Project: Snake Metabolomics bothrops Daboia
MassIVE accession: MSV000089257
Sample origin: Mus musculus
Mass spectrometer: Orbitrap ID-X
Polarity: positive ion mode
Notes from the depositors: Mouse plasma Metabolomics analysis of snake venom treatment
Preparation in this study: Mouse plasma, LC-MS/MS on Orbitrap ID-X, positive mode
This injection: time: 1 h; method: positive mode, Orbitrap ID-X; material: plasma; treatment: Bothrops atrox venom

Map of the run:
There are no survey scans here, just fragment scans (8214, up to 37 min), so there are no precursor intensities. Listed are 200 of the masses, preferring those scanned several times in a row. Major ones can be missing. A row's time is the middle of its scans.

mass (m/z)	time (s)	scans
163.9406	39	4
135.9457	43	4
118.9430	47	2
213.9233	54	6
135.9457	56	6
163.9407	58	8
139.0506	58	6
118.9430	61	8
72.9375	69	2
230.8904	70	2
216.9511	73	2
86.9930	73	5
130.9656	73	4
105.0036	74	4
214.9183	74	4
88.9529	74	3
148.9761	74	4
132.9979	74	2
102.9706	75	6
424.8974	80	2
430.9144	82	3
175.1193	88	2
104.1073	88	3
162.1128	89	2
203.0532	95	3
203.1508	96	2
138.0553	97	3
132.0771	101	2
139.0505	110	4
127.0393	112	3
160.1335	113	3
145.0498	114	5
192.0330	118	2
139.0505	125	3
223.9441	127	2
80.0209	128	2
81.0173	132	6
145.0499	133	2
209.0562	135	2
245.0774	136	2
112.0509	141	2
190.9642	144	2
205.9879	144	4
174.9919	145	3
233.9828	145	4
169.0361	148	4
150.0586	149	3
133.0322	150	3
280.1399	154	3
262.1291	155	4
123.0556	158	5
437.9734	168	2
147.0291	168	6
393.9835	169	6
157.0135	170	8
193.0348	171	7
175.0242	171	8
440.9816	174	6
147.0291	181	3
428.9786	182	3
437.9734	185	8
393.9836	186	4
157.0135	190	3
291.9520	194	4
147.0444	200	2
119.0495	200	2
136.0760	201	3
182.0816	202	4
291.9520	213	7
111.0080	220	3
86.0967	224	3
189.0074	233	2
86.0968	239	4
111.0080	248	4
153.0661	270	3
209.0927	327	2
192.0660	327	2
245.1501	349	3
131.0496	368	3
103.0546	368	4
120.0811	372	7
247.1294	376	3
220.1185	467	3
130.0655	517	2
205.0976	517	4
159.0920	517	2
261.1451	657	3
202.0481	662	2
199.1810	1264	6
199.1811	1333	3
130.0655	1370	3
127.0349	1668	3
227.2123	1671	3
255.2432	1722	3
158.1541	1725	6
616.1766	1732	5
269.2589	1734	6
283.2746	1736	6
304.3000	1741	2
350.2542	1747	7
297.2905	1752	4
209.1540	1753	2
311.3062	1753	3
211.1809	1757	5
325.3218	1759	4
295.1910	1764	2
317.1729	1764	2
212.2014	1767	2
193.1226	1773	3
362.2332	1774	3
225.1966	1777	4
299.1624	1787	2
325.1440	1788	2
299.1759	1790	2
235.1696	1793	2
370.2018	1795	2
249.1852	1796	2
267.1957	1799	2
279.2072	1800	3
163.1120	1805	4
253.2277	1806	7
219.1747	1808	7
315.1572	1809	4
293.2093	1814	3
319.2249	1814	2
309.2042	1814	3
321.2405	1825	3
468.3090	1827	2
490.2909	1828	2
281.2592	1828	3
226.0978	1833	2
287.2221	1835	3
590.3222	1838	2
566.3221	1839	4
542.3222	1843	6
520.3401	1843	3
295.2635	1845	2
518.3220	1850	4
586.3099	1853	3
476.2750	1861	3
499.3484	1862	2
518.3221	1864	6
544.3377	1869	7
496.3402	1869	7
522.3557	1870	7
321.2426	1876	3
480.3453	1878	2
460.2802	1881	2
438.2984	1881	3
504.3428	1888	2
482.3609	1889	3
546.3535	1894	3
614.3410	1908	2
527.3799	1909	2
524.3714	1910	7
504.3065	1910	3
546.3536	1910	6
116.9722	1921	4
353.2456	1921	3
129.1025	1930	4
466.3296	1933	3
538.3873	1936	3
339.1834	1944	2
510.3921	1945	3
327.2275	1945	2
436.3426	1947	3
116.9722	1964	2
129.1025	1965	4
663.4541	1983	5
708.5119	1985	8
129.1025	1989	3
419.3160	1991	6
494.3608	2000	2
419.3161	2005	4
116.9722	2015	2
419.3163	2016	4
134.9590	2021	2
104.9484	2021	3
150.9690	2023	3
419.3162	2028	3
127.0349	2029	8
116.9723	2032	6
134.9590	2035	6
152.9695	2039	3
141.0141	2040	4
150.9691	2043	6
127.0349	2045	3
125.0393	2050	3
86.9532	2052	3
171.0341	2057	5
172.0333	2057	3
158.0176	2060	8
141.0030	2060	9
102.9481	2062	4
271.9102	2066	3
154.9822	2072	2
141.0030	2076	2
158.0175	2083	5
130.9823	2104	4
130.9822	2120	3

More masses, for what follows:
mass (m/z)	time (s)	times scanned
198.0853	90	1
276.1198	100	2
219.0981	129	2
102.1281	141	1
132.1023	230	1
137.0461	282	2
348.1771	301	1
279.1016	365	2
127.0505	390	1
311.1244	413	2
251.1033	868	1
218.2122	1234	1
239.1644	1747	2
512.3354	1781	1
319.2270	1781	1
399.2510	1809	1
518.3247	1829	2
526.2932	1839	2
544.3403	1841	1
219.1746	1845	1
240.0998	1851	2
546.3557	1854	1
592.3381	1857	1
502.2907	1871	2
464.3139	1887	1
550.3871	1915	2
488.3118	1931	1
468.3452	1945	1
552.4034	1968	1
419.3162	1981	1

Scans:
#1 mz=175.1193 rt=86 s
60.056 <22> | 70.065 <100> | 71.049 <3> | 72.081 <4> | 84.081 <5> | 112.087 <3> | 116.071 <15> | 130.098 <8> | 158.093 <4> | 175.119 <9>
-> Level 2: Arginine | C6H14N4O2 | [M+H]+ | N=C(N)NCCCC(N)C(=O)O. Belongs to Organic acids and derivatives / Carboxylic acids and derivatives.
Annotated peaks:
  70.065: C4H8N+
  71.049: C4H7O+
  72.081: C4H10N+
  112.087: C5H10N3+ (CH5NO2 lost)
  116.071: C5H10NO2+ (*CCCC(N)C(=O)O)
  130.098: C5H12N3O+ (CH3NO lost)
  158.093: C6H12N3O2+ (NH3 lost)
  175.119: C6H15N4O2+ (precursor)

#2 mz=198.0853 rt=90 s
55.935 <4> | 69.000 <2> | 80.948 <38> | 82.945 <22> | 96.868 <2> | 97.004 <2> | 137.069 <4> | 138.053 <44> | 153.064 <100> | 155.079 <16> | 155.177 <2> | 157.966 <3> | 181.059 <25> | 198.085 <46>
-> Best structure, with high confidence: Citrulline, NC(=O)NCCCC(N)C(=O)O (C6H13N3O3, [M+Na]+). (p = 0.94). Likely class: Carboxylic acids and derivatives.
Annotated peaks:
  137.069: C5H10N2NaO+ (CH3NO2 lost)
  138.053: C5H9NNaO2+ (CH4N2O lost)
  153.064: C5H10N2NaO2+ (CH3NO lost)
  155.079: C5H12N2NaO2+ (HNCO lost)
  181.059: C6H10N2NaO3+ (NH3 lost)
  198.085: C6H13N3NaO3+ (precursor)
Structure candidates for C6H13N3O3 [M+Na]+, most likely first:
  Citrulline, NC(=O)NCCCC(N)C(=O)O: 94%
  something else: 6%

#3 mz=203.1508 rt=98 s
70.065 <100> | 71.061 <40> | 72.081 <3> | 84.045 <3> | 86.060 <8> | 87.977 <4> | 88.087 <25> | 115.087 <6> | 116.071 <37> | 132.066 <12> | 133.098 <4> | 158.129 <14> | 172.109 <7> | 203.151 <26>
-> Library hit: Symmetric dimethylarginine; C8H18N4O2; [M+H]+; CN=C(NC)NCCCC(N)C(=O)O. The spectrum does not separate it from N,N-dimethylarginine (CN(C)C(=N)NCCCC(N)C(=O)O). (Organic acids and derivatives / Carboxylic acids and derivatives).
Annotated peaks:
  70.065: C4H8N+
  71.061: C3H7N2+
  72.081: C4H10N+
  88.087: C3H10N3+
  115.087: C5H11N2O+ (C3H8N2O lost)
  116.071: C5H10NO2+ (C3H9N3 lost)
  133.098: C5H13N2O2+ (C3H6N2 lost)
  158.129: C7H16N3O+ (CH3NO lost)
  172.109: C7H14N3O2+ (CH5N lost)
  203.151: C8H19N4O2+ (precursor)

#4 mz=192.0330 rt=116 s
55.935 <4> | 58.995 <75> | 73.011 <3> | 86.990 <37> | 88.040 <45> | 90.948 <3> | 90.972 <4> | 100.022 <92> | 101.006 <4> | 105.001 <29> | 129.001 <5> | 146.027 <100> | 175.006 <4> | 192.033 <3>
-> [M+H]+ of C6H9NO4S; best candidate, uncertain: 2-methyl-1,3-thiazolidine-2,4-dicarboxylic acid, CC1(C(=O)O)NC(C(=O)O)CS1. (p = 0.61). Likely class: Carboxylic acids and derivatives.
Annotated peaks:
  58.995: C2H3S+
  86.990: C3H3OS+
  88.040: C3H6NO2+
  100.022: C4H6NS+ (C2H4O4 lost)
  105.001: C3H5O2S+ (C3H5NO2 lost)
  129.001: C5H5O2S+ (CH5NO2 lost)
  146.027: C5H8NO2S+ (CH2O2 lost)
  175.006: C6H7O4S+ (NH3 lost)
  192.033: C6H10NO4S+ (precursor)
Structure candidates for C6H9NO4S [M+H]+, most likely first:
  2-methyl-1,3-thiazolidine-2,4-dicarboxylic acid, CC1(C(=O)O)NC(C(=O)O)CS1: 61%
  2-(carboxymethyl)-1,3-thiazolidine-4-carboxylic acid, O=C(O)CC1NC(C(=O)O)CS1: 6%
  thiomorpholine-3,5-dicarboxylic acid, O=C(O)C1CSCC(C(=O)O)N1: 6%
  thiomorpholine-2,5-dicarboxylic acid, O=C(O)C1CSC(C(=O)O)CN1: 5%
  2-methyl-1,3-thiazolidine-2,5-dicarboxylic acid, CC1(C(=O)O)NCC(C(=O)O)S1: 4%
  something else: 18%

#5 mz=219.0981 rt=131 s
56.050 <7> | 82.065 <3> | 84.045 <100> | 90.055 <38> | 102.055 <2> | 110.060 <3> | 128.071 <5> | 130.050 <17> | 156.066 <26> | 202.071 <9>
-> Gamma-Glutamylalanine, C8H14N2O5, [M+H]+, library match (level 2). SMILES CC(NC(=O)CCC(N)C(=O)O)C(=O)O.
Annotated peaks:
  56.050: C3H6N+
  82.065: C5H8N+
  84.045: C4H6NO+
  90.055: C3H8NO2+
  102.055: C4H8NO2+ (*CCC(N)C(=O)O)
  110.060: C6H8NO+
  128.071: C6H10NO2+ (C2H5NO3 lost)
  130.050: C5H8NO3+ (C3H7NO2 lost)
  156.066: C7H10NO3+ (CH5NO2 lost)
  202.071: C8H12NO5+ (NH3 lost)

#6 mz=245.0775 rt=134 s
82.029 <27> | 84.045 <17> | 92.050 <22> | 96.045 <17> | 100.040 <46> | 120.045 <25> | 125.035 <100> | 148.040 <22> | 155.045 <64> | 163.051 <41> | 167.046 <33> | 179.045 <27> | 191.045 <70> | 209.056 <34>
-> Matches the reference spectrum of Pseudouridine. Formula C9H12N2O6, ion [M+H]+, structure O=c1[nH]cc(C2OC(CO)C(O)C2O)c(=O)[nH]1. (Nucleosides, nucleotides, and analogues > Nucleoside and nucleotide analogues).
Annotated peaks:
  82.029: C4H4NO+
  84.045: C4H6NO+
  92.050: C6H6N+
  96.045: C5H6NO+
  120.045: C7H6NO+
  125.035: C5H5N2O2+
  148.040: C8H6NO2+
  155.045: C6H7N2O3+ (C3H6O3 lost)
  163.051: C8H7N2O2+
  167.046: C7H7N2O3+ (C2H6O3 lost)
  179.045: C8H7N2O3+
  191.045: C9H7N2O3+ (3 H2O lost)

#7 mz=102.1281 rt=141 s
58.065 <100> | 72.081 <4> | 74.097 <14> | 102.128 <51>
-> [M+H]+ of C6H15N, probably Triethylamine, CCN(CC)CC. (p = 0.81).
Annotated peaks:
  58.065: C3H8N+ (C3H8 lost)
  72.081: C4H10N+ (C2H6 lost)
  74.097: C4H12N+ (C2H4 lost)
  102.128: C6H16N+ (precursor)
Structure candidates for C6H15N [M+H]+, most likely first:
  Triethylamine, CCN(CC)CC: 81%
  something else: 19%

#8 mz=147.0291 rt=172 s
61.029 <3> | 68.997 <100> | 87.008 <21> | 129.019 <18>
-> [M+H]+ of C5H6O5, probably Acetonedicarboxylic acid, O=C(O)CC(=O)CC(=O)O. (p = 0.79).
Annotated peaks:
  68.997: C3HO2+ (C2H6O3 lost)
  87.008: C3H3O3+ (C2H4O2 lost)
  129.019: C5H5O4+ (H2O lost)
Structure candidates for C5H6O5 [M+H]+, most likely first:
  Acetonedicarboxylic acid, O=C(O)CC(=O)CC(=O)O: 79%
  something else: 21%

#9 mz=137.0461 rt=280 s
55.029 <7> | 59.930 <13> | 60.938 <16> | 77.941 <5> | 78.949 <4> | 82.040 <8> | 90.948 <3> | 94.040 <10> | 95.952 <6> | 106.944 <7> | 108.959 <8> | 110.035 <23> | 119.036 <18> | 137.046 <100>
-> [M+H]+ of C5H4N4O, probably Hypoxanthine, Oc1ncnc2nc[nH]c12. (p = 0.71). Likely class: Imidazopyrimidines.
Annotated peaks:
  55.029: C2H3N2+ (C3H2N2O lost)
  82.040: C3H4N3+ (C2HNO lost)
  94.040: C4H4N3+ (HNCO lost)
  110.035: C4H4N3O+ (HCN lost)
  119.036: C5H3N4+ (H2O lost)
  137.046: C5H5N4O+ (precursor)
Structure candidates for C5H4N4O [M+H]+, most likely first:
  Hypoxanthine, Oc1ncnc2nc[nH]c12: 71%
  Allopurinol, Oc1ncnc2n[nH]cc12: 7%
  2-Hydroxypurine, O=c1ncc2[nH]cnc2[nH]1: 3%
  3,4-dihydroimidazo[4,5-b]pyrazin-5-one, O=c1cnc2nc[nH]c2[nH]1: 3%
  something else: 16%

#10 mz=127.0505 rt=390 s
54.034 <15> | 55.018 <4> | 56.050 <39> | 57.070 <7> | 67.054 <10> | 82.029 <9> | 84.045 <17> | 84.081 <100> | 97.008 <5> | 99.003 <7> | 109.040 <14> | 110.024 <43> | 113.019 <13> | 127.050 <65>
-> [M+H]+ of C5H6N2O2, probably Thymine, Cc1cnc(O)nc1O. (p = 0.74). Likely class: Diazines.
Annotated peaks:
  54.034: C3H4N+ (C2H3NO2 lost)
  55.018: C3H3O+ (C2H4N2O lost)
  56.050: C3H6N+ (C2HNO2 lost)
  82.029: C4H4NO+ (CH3NO lost)
  84.045: C4H6NO+ (HNCO lost)
  109.040: C5H5N2O+ (H2O lost)
  110.024: C5H4NO2+ (NH3 lost)
  127.050: C5H7N2O2+ (precursor)
Structure candidates for C5H6N2O2 [M+H]+, most likely first:
  Thymine, Cc1cnc(O)nc1O: 74%
  5-methyl-1,2-dihydropyridazine-3,4-dione, Cc1c[nH][nH]c(=O)c1=O: 12%
  6-hydroxy-5-methyl-1H-pyrazin-2-one, Cc1ncc(=O)[nH]c1O: 4%
  something else: 10%

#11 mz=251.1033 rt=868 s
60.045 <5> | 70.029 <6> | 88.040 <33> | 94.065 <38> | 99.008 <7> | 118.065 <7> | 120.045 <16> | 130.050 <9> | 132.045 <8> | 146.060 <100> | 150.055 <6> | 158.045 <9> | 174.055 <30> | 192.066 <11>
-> Level 2: C12H14N2O4 | [M+H]+ | CC(=O)NC(CC(=O)c1ccccc1N)C(=O)O A positional isomer or stereoisomer could give the same spectrum.
Annotated peaks:
  60.045: C2H6NO+
  70.029: C3H4NO+
  88.040: C3H6NO2+
  94.065: C6H8N+ (*c1ccccc1N)
  99.008: C4H3O3+
  120.045: C7H6NO+ (*C(=O)c1ccccc1N)
  130.050: C5H8NO3+ (*CC(NC(C)=O)C(=O)O)
  132.045: C8H6NO+
  146.060: C9H8NO+
  150.055: C8H8NO2+
  158.045: C6H8NO4+ (*C(=O)CC(NC(C)=O)C(=O)O)
  174.055: C10H8NO2+ (C2H7NO2 lost)
  192.066: C10H10NO3+ (*C(CC(=O)c1ccccc1N)C(=O)O)

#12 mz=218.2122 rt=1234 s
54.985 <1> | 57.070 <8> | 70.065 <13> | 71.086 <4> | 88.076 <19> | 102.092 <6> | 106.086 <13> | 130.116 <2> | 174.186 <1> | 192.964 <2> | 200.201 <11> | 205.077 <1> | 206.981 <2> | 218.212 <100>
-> [M+H]+ of C12H27NO2; best candidate, uncertain: 2-[2-hydroxyethyl(octyl)amino]ethanol, CCCCCCCCN(CCO)CCO. (p = 0.59). Likely class: Organonitrogen compounds.
Annotated peaks:
  57.070: C4H9+
  70.065: C4H8N+
  71.086: C5H11+
  88.076: C4H10NO+
  102.092: C5H12NO+
  106.086: C4H12NO2+
  174.186: C10H24NO+ (C2H4O lost)
  200.201: C12H26NO+ (H2O lost)
  218.212: C12H28NO2+ (precursor)
Structure candidates, most likely first:
  2-[2-hydroxyethyl(octyl)amino]ethanol, CCCCCCCCN(CCO)CCO as [M+H]+: 59%
  Dodecanoic acid, CCCCCCCCCCCC(=O)O as [M+NH4]+: 7%
  something else: 34%

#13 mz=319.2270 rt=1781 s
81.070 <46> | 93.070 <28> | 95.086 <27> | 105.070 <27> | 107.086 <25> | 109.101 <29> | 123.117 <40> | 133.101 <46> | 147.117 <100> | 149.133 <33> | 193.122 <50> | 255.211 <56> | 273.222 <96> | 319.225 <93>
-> Level 2: C20H32O4 | [M+H-H2O]+ | C=C1CCC2C(C)(C(=O)O)CCCC2(C)C1CCC(=CCO)CO. Compound class: Lipids and lipid-like molecules / Prenol lipids.
Annotated peaks:
  81.070: C6H9+
  93.070: C7H9+
  95.086: C7H11+
  105.070: C8H9+
  107.086: C8H11+
  109.101: C8H13+
  123.117: C9H15+
  133.101: C10H13+
  147.117: C11H15+
  149.133: C11H17+
  193.122: C12H17O2+
  255.211: C19H27+ (CH2O2 + H2O lost)
  273.222: C19H29O+ (CH2O2 lost)
  319.225: C20H31O3+ (precursor)

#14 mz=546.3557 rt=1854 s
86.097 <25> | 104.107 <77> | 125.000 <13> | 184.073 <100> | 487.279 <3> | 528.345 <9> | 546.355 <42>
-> lysophosphatidylcholine; LPC 20:3; C28H52NO7P; [M+H]+.
Annotated peaks:
  86.097: C5H12N+
  104.107: C5H14NO+
  125.000: C2H6O4P+
  184.073: C5H15NO4P+
  528.345: C28H51NO6P+ (H2O lost)
  546.355: C28H53NO7P+ (precursor)

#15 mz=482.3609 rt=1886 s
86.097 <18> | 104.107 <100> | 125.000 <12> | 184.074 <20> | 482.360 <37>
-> Probably LPC O-16:0, C24H52NO6P, as [M+H]+. (p = 0.84).
Annotated peaks:
  86.097: C5H12N+
  104.107: C5H14NO+
  125.000: C2H6O4P+
  184.074: C5H15NO4P+
  482.360: C24H53NO6P+ (precursor)

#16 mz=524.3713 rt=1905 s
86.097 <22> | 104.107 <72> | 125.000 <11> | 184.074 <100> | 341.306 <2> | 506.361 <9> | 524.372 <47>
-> Level 3: LPC 18:0 | C26H54NO7P | [M+H]+.
Annotated peaks:
  86.097: C5H12N+
  104.107: C5H14NO+
  125.000: C2H6O4P+
  184.074: C5H15NO4P+
  506.361: C26H53NO6P+ (H2O lost)
  524.372: C26H55NO7P+ (precursor)

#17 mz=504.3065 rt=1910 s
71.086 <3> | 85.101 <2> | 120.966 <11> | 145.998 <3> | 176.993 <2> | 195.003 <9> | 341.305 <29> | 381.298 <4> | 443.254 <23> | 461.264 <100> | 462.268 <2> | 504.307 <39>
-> C23H48NO7P, seen as [M+Na]+: LPE 18:0.
Annotated peaks:
  145.998: C2H6NNaO3P+
  176.993: C3H7NaO5P+
  195.003: C3H9NaO6P+
  341.305: C21H41O3+
  381.298: C21H42NaO4+
  443.254: C21H41NaO6P+ (C2H7NO lost)
  461.264: C21H43NaO7P+ (C2H5N lost)
  504.307: C23H48NNaO7P+ (precursor)

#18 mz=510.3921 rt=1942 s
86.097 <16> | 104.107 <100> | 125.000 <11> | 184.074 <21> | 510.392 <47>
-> Probably LPC O-18:0, C26H56NO6P, as [M+H]+. (p = 0.77).
Annotated peaks:
  86.097: C5H12N+
  104.107: C5H14NO+
  125.000: C2H6O4P+
  184.074: C5H15NO4P+
  510.392: C26H57NO6P+ (precursor)

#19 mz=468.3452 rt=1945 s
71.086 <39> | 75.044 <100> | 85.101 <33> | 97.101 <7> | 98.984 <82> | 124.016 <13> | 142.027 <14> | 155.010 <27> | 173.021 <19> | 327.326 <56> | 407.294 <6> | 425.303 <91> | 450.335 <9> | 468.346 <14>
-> Tentatively the lipid LPE O-18:0 (C23H50NO6P, [M+H]+). (p = 0.67).
Annotated peaks:
  71.086: C5H11+
  75.044: C3H7O2+
  85.101: C6H13+
  97.101: C7H13+
  98.984: H4O4P+
  124.016: C2H7NO3P+
  142.027: C2H9NO4P+
  155.010: C3H8O5P+
  173.021: C3H10O6P+
  327.326: C21H43O2+
  407.294: C21H44O5P+ (C2H7NO lost)
  425.303: C21H46O6P+ (C2H5N lost)
  450.335: C23H49NO5P+ (H2O lost)
  468.346: C23H51NO6P+ (precursor)

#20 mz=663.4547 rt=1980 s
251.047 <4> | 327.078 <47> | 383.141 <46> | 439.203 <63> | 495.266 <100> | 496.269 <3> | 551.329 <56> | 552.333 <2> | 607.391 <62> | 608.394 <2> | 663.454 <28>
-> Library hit: Tris(2,4-di-tert-butylphenyl)phosphate; C42H63O4P; [M+H]+; CC(C)(C)c1ccc(OP(=O)(Oc2ccc(C(C)(C)C)cc2C(C)(C)C)Oc2ccc(C(C)(C)C)cc2C(C)(C)C)c(C(C)(C)C)c1.
Annotated peaks:
  327.078: C18H16O4P+
  383.141: C22H24O4P+
  439.203: C26H32O4P+
  495.266: C30H40O4P+
  551.329: C34H48O4P+
  607.391: C38H56O4P+ (C4H8 lost)
  663.454: C42H64O4P+ (precursor)

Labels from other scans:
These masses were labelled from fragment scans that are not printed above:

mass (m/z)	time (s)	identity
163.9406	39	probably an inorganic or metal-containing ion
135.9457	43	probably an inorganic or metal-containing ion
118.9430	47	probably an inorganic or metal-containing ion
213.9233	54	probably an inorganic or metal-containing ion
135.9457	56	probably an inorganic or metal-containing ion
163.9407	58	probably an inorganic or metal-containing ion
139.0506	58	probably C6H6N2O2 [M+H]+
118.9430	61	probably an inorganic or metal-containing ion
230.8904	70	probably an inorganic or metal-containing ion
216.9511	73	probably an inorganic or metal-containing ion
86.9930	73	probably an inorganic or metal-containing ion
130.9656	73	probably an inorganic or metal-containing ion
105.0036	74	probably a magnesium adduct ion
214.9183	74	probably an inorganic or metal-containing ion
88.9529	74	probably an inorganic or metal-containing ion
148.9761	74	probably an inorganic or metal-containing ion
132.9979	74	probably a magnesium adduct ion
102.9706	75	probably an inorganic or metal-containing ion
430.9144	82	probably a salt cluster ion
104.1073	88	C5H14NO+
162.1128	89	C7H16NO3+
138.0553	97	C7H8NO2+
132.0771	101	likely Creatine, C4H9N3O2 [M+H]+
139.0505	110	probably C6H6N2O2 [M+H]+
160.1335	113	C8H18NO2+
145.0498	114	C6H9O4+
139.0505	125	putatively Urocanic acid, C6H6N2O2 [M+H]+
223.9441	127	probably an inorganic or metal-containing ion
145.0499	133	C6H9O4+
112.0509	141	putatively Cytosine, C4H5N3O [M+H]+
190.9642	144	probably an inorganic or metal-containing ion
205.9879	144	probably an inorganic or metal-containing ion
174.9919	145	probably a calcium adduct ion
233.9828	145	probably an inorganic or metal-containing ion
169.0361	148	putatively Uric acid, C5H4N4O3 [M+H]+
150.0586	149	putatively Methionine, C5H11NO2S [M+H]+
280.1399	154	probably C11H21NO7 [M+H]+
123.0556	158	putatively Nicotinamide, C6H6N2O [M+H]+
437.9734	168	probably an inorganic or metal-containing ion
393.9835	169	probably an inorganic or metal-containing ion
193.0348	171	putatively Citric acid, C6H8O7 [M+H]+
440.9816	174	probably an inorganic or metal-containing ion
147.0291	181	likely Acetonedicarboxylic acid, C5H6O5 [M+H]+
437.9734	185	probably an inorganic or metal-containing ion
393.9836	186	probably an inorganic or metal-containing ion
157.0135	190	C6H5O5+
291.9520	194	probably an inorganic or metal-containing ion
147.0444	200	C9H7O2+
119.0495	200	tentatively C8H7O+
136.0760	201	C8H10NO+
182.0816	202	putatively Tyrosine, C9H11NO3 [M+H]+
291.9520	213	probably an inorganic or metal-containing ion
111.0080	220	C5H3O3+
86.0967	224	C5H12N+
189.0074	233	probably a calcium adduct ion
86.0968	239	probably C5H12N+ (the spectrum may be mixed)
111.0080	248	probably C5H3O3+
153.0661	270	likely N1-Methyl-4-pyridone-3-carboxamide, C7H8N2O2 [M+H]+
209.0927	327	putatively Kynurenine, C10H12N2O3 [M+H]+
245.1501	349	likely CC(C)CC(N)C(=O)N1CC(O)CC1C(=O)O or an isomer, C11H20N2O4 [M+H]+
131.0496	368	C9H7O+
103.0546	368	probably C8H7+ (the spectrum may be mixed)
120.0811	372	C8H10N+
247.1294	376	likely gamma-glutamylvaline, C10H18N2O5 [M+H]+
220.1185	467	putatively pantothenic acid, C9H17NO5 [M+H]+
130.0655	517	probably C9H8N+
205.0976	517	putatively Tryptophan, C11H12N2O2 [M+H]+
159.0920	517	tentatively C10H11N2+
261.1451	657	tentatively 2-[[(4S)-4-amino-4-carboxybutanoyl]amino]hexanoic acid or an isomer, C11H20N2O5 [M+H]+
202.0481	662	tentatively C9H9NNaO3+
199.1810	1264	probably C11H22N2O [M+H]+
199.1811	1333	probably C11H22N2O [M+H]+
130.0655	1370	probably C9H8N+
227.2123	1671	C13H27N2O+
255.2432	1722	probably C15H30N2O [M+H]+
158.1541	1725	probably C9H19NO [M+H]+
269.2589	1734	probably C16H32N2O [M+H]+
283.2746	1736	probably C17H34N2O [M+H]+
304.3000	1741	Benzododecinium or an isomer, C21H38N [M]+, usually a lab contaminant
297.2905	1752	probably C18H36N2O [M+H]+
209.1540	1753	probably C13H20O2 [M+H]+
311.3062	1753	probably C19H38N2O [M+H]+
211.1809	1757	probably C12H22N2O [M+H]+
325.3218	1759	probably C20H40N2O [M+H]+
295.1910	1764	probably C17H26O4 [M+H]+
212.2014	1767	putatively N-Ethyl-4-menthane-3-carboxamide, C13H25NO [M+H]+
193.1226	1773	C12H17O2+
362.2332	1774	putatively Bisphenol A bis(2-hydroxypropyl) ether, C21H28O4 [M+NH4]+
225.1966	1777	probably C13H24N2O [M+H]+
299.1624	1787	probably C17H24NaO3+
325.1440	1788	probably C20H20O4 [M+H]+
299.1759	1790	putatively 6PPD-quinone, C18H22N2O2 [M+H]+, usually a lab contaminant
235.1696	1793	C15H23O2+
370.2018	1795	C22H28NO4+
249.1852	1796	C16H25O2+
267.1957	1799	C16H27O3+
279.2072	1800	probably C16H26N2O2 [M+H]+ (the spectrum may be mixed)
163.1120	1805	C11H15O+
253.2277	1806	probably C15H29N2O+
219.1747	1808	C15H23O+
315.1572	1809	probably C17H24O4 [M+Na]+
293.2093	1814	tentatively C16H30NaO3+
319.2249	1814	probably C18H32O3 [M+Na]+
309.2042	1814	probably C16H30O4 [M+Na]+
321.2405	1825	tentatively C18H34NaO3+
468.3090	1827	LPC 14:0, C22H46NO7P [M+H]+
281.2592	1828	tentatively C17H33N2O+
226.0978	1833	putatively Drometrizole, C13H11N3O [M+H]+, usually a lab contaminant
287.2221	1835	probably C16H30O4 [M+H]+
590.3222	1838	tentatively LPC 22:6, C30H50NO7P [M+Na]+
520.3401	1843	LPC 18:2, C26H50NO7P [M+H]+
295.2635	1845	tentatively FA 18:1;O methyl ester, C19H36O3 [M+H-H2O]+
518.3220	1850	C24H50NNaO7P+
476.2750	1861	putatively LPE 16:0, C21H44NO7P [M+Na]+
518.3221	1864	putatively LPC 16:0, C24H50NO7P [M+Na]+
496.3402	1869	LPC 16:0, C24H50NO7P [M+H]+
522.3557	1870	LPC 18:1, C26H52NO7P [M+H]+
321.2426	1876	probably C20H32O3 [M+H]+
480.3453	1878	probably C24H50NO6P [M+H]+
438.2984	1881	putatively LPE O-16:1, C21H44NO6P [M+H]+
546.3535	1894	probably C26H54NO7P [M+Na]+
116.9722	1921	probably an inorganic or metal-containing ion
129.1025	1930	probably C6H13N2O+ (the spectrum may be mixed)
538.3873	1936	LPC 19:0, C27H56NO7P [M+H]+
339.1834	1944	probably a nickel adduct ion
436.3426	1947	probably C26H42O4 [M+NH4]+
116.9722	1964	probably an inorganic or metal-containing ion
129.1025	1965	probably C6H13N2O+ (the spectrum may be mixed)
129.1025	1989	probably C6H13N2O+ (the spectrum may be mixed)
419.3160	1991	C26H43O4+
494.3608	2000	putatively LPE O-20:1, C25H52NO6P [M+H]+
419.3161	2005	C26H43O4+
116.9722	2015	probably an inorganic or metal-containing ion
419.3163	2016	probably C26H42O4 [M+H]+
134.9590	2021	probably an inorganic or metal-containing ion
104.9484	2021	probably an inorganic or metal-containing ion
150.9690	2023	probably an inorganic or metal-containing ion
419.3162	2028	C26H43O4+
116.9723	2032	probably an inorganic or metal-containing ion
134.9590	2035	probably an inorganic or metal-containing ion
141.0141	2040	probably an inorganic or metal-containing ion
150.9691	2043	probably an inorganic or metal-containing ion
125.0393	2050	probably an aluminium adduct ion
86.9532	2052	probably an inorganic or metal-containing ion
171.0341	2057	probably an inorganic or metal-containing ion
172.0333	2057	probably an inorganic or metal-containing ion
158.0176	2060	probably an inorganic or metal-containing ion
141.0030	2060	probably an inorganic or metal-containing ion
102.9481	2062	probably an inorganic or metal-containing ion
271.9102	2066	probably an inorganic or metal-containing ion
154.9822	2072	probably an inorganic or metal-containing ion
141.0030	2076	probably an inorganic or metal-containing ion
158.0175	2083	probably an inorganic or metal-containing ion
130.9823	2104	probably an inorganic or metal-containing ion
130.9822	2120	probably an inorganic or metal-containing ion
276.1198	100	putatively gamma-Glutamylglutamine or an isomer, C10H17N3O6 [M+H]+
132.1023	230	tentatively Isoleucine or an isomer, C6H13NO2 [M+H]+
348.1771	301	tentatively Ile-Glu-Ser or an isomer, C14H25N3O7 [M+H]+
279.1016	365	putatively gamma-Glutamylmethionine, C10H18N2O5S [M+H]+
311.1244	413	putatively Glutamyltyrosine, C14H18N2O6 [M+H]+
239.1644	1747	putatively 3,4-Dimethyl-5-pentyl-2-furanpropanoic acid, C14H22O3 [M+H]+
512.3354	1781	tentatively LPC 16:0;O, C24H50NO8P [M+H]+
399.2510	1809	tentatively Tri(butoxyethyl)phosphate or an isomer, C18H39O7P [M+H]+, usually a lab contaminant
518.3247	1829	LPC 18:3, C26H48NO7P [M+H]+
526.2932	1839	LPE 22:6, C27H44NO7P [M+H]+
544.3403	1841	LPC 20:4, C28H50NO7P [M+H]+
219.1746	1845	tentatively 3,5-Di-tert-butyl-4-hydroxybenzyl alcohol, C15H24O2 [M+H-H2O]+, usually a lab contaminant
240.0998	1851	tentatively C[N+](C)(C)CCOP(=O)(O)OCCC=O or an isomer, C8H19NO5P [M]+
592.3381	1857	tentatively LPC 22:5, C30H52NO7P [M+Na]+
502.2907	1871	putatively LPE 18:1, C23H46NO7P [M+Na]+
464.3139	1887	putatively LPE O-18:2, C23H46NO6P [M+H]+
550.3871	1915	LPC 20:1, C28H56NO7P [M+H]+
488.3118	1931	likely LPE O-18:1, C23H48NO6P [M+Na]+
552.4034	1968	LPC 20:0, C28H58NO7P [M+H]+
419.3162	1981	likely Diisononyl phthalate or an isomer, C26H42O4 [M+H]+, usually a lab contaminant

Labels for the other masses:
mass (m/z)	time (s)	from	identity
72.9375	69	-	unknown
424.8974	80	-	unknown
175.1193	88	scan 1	putatively Arginine, C6H14N4O2 [M+H]+
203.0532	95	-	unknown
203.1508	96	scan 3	putatively Symmetric dimethylarginine or an isomer, C8H18N4O2 [M+H]+
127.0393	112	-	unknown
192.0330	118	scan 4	tentatively 2-methyl-1,3-thiazolidine-2,4-dicarboxylic acid, C6H9NO4S [M+H]+
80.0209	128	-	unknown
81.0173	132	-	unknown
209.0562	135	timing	probably [M+H-2H2O]+ of the molecule that gives 245.0774 (putatively Pseudouridine)
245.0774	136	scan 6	putatively Pseudouridine, C9H12N2O6 [M+H]+
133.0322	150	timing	probably [M+H-NH3]+ of the molecule that gives 150.0586 (putatively Methionine)
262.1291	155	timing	probably [M+H-H2O]+ of the molecule that gives 280.1399 (C11H21NO7)
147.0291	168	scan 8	likely Acetonedicarboxylic acid, C5H6O5 [M+H]+
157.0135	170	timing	probably [M+H-2H2O]+ of the molecule that gives 193.0348 (putatively Citric acid)
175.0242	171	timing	probably [M+H-H2O]+ of the molecule that gives 193.0348 (putatively Citric acid)
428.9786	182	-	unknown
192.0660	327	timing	probably [M+H-NH3]+ of the molecule that gives 209.0927 (putatively Kynurenine)
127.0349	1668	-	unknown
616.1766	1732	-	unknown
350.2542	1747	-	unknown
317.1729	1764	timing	probably [M+Na]+ of the molecule that gives 295.1910 (C17H26O4)
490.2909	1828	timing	probably [M+Na]+ of the molecule that gives 468.3090 (LPC 14:0)
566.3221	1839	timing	probably [M+Na]+ of the molecule that gives 544.3403 (LPC 20:4)
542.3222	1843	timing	probably [M+Na]+ of the molecule that gives 520.3401 (LPC 18:2)
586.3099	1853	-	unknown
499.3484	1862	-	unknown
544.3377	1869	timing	probably [M+Na]+ of the molecule that gives 522.3557 (LPC 18:1)
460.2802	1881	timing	probably [M+Na]+ of the molecule that gives 438.2984 (putatively LPE O-16:1)
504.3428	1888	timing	probably [M+Na]+ of the molecule that gives 482.3609 (likely LPC O-16:0)
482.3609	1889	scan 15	likely LPC O-16:0, C24H52NO6P [M+H]+
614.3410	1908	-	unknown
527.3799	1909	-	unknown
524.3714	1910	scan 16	LPC 18:0, C26H54NO7P [M+H]+
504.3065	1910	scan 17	putatively LPE 18:0, C23H48NO7P [M+Na]+
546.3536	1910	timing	probably [M+Na]+ of the molecule that gives 524.3714 (LPC 18:0)
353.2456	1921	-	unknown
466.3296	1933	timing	probably [M+H]+ of the molecule that gives 488.3118 (likely LPE O-18:1)
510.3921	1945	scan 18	likely LPC O-18:0, C26H56NO6P [M+H]+
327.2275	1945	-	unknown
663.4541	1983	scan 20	putatively Tris(2,4-di-tert-butylphenyl)phosphate, C42H63O4P [M+H]+, usually a lab contaminant
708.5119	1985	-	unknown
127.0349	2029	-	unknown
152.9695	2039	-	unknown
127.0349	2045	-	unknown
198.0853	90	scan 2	Citrulline, C6H13N3O3 [M+Na]+
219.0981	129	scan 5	putatively Gamma-Glutamylalanine, C8H14N2O5 [M+H]+
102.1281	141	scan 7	likely Triethylamine, C6H15N [M+H]+, usually a lab contaminant
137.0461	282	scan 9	likely Hypoxanthine, C5H4N4O [M+H]+
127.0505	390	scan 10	likely Thymine, C5H6N2O2 [M+H]+
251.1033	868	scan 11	putatively CC(=O)NC(CC(=O)c1ccccc1N)C(=O)O, C12H14N2O4 [M+H]+
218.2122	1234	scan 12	tentatively 2-[2-hydroxyethyl(octyl)amino]ethanol, C12H27NO2 [M+H]+, usually a lab contaminant
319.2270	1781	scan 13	putatively C=C1CCC2C(C)(C(=O)O)CCCC2(C)C1CCC(=CCO)CO, C20H32O4 [M+H-H2O]+
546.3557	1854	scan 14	LPC 20:3, C28H52NO7P [M+H]+
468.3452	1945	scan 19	tentatively LPE O-18:0, C23H50NO6P [M+H]+

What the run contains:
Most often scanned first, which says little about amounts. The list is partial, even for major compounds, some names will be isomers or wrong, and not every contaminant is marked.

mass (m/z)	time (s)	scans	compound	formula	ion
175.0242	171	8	putatively Citric acid	C6H8O7	probably [M+H-H2O]+
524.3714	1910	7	LPC 18:0	C26H54NO7P	[M+H]+
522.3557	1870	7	LPC 18:1	C26H52NO7P	[M+H]+
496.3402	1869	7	LPC 16:0	C24H50NO7P	[M+H]+
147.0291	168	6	likely Acetonedicarboxylic acid	C5H6O5	[M+H]+
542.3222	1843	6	LPC 18:2	C26H50NO7P	probably [M+Na]+
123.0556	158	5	putatively Nicotinamide	C6H6N2O	[M+H]+
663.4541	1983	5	putatively Tris(2,4-di-tert-butylphenyl)phosphate, usually a lab contaminant	C42H63O4P	[M+H]+
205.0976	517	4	putatively Tryptophan	C11H12N2O2	[M+H]+
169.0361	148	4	putatively Uric acid	C5H4N4O3	[M+H]+
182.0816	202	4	putatively Tyrosine	C9H11NO3	[M+H]+
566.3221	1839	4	LPC 20:4	C28H50NO7P	probably [M+Na]+
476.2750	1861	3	putatively LPE 16:0	C21H44NO7P	[M+Na]+
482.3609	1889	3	likely LPC O-16:0	C24H52NO6P	[M+H]+
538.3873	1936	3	LPC 19:0	C27H56NO7P	[M+H]+
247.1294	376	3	likely gamma-glutamylvaline	C10H18N2O5	[M+H]+
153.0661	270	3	likely N1-Methyl-4-pyridone-3-carboxamide	C7H8N2O2	[M+H]+
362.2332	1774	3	putatively Bisphenol A bis(2-hydroxypropyl) ether	C21H28O4	[M+NH4]+
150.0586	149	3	putatively Methionine	C5H11NO2S	[M+H]+
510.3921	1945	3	likely LPC O-18:0	C26H56NO6P	[M+H]+
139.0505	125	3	putatively Urocanic acid	C6H6N2O2	[M+H]+
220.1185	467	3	putatively pantothenic acid	C9H17NO5	[M+H]+
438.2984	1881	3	putatively LPE O-16:1	C21H44NO6P	[M+H]+
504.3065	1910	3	putatively LPE 18:0	C23H48NO7P	[M+Na]+
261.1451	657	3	tentatively 2-[[(4S)-4-amino-4-carboxybutanoyl]amino]hexanoic acid or an isomer	C11H20N2O5	[M+H]+
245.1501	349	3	likely CC(C)CC(N)C(=O)N1CC(O)CC1C(=O)O or an isomer	C11H20N2O4	[M+H]+
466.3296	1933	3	likely LPE O-18:1	C23H48NO6P	probably [M+H]+
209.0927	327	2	putatively Kynurenine	C10H12N2O3	[M+H]+
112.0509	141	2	putatively Cytosine	C4H5N3O	[M+H]+
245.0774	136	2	putatively Pseudouridine	C9H12N2O6	[M+H]+
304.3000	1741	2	Benzododecinium or an isomer, usually a lab contaminant	C21H38N	[M]+
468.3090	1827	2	LPC 14:0	C22H46NO7P	[M+H]+
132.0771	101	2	likely Creatine	C4H9N3O2	[M+H]+
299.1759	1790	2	putatively 6PPD-quinone, usually a lab contaminant	C18H22N2O2	[M+H]+
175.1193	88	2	putatively Arginine	C6H14N4O2	[M+H]+
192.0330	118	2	tentatively 2-methyl-1,3-thiazolidine-2,4-dicarboxylic acid	C6H9NO4S	[M+H]+
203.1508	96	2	putatively Symmetric dimethylarginine or an isomer	C8H18N4O2	[M+H]+
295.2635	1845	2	tentatively FA 18:1;O methyl ester	C19H36O3	[M+H-H2O]+
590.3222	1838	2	tentatively LPC 22:6	C30H50NO7P	[M+Na]+
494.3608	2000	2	putatively LPE O-20:1	C25H52NO6P	[M+H]+
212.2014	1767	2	putatively N-Ethyl-4-menthane-3-carboxamide	C13H25NO	[M+H]+
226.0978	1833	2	putatively Drometrizole, usually a lab contaminant	C13H11N3O	[M+H]+
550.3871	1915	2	LPC 20:1	C28H56NO7P	[M+H]+
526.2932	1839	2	LPE 22:6	C27H44NO7P	[M+H]+
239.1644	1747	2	putatively 3,4-Dimethyl-5-pentyl-2-furanpropanoic acid	C14H22O3	[M+H]+
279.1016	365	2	putatively gamma-Glutamylmethionine	C10H18N2O5S	[M+H]+
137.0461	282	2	likely Hypoxanthine	C5H4N4O	[M+H]+
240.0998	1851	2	tentatively C[N+](C)(C)CCOP(=O)(O)OCCC=O or an isomer	C8H19NO5P	[M]+
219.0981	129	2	putatively Gamma-Glutamylalanine	C8H14N2O5	[M+H]+
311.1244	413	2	putatively Glutamyltyrosine	C14H18N2O6	[M+H]+
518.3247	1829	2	LPC 18:3	C26H48NO7P	[M+H]+
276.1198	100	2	putatively gamma-Glutamylglutamine or an isomer	C10H17N3O6	[M+H]+
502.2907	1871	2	putatively LPE 18:1	C23H46NO7P	[M+Na]+
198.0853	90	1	Citrulline	C6H13N3O3	[M+Na]+
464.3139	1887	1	putatively LPE O-18:2	C23H46NO6P	[M+H]+
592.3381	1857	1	tentatively LPC 22:5	C30H52NO7P	[M+Na]+
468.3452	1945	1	tentatively LPE O-18:0	C23H50NO6P	[M+H]+
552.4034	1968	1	LPC 20:0	C28H58NO7P	[M+H]+
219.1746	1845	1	tentatively 3,5-Di-tert-butyl-4-hydroxybenzyl alcohol, usually a lab contaminant	C15H24O2	[M+H-H2O]+
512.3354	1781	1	tentatively LPC 16:0;O	C24H50NO8P	[M+H]+
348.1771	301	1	tentatively Ile-Glu-Ser or an isomer	C14H25N3O7	[M+H]+
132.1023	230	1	tentatively Isoleucine or an isomer	C6H13NO2	[M+H]+
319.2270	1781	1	putatively C=C1CCC2C(C)(C(=O)O)CCCC2(C)C1CCC(=CCO)CO	C20H32O4	[M+H-H2O]+
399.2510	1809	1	tentatively Tri(butoxyethyl)phosphate or an isomer, usually a lab contaminant	C18H39O7P	[M+H]+
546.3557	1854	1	LPC 20:3	C28H52NO7P	[M+H]+
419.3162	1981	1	likely Diisononyl phthalate or an isomer, usually a lab contaminant	C26H42O4	[M+H]+
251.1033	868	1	putatively CC(=O)NC(CC(=O)c1ccccc1N)C(=O)O	C12H14N2O4	[M+H]+
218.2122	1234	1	tentatively 2-[2-hydroxyethyl(octyl)amino]ethanol, usually a lab contaminant	C12H27NO2	[M+H]+
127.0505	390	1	likely Thymine	C5H6N2O2	[M+H]+
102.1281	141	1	likely Triethylamine, usually a lab contaminant	C6H15N	[M+H]+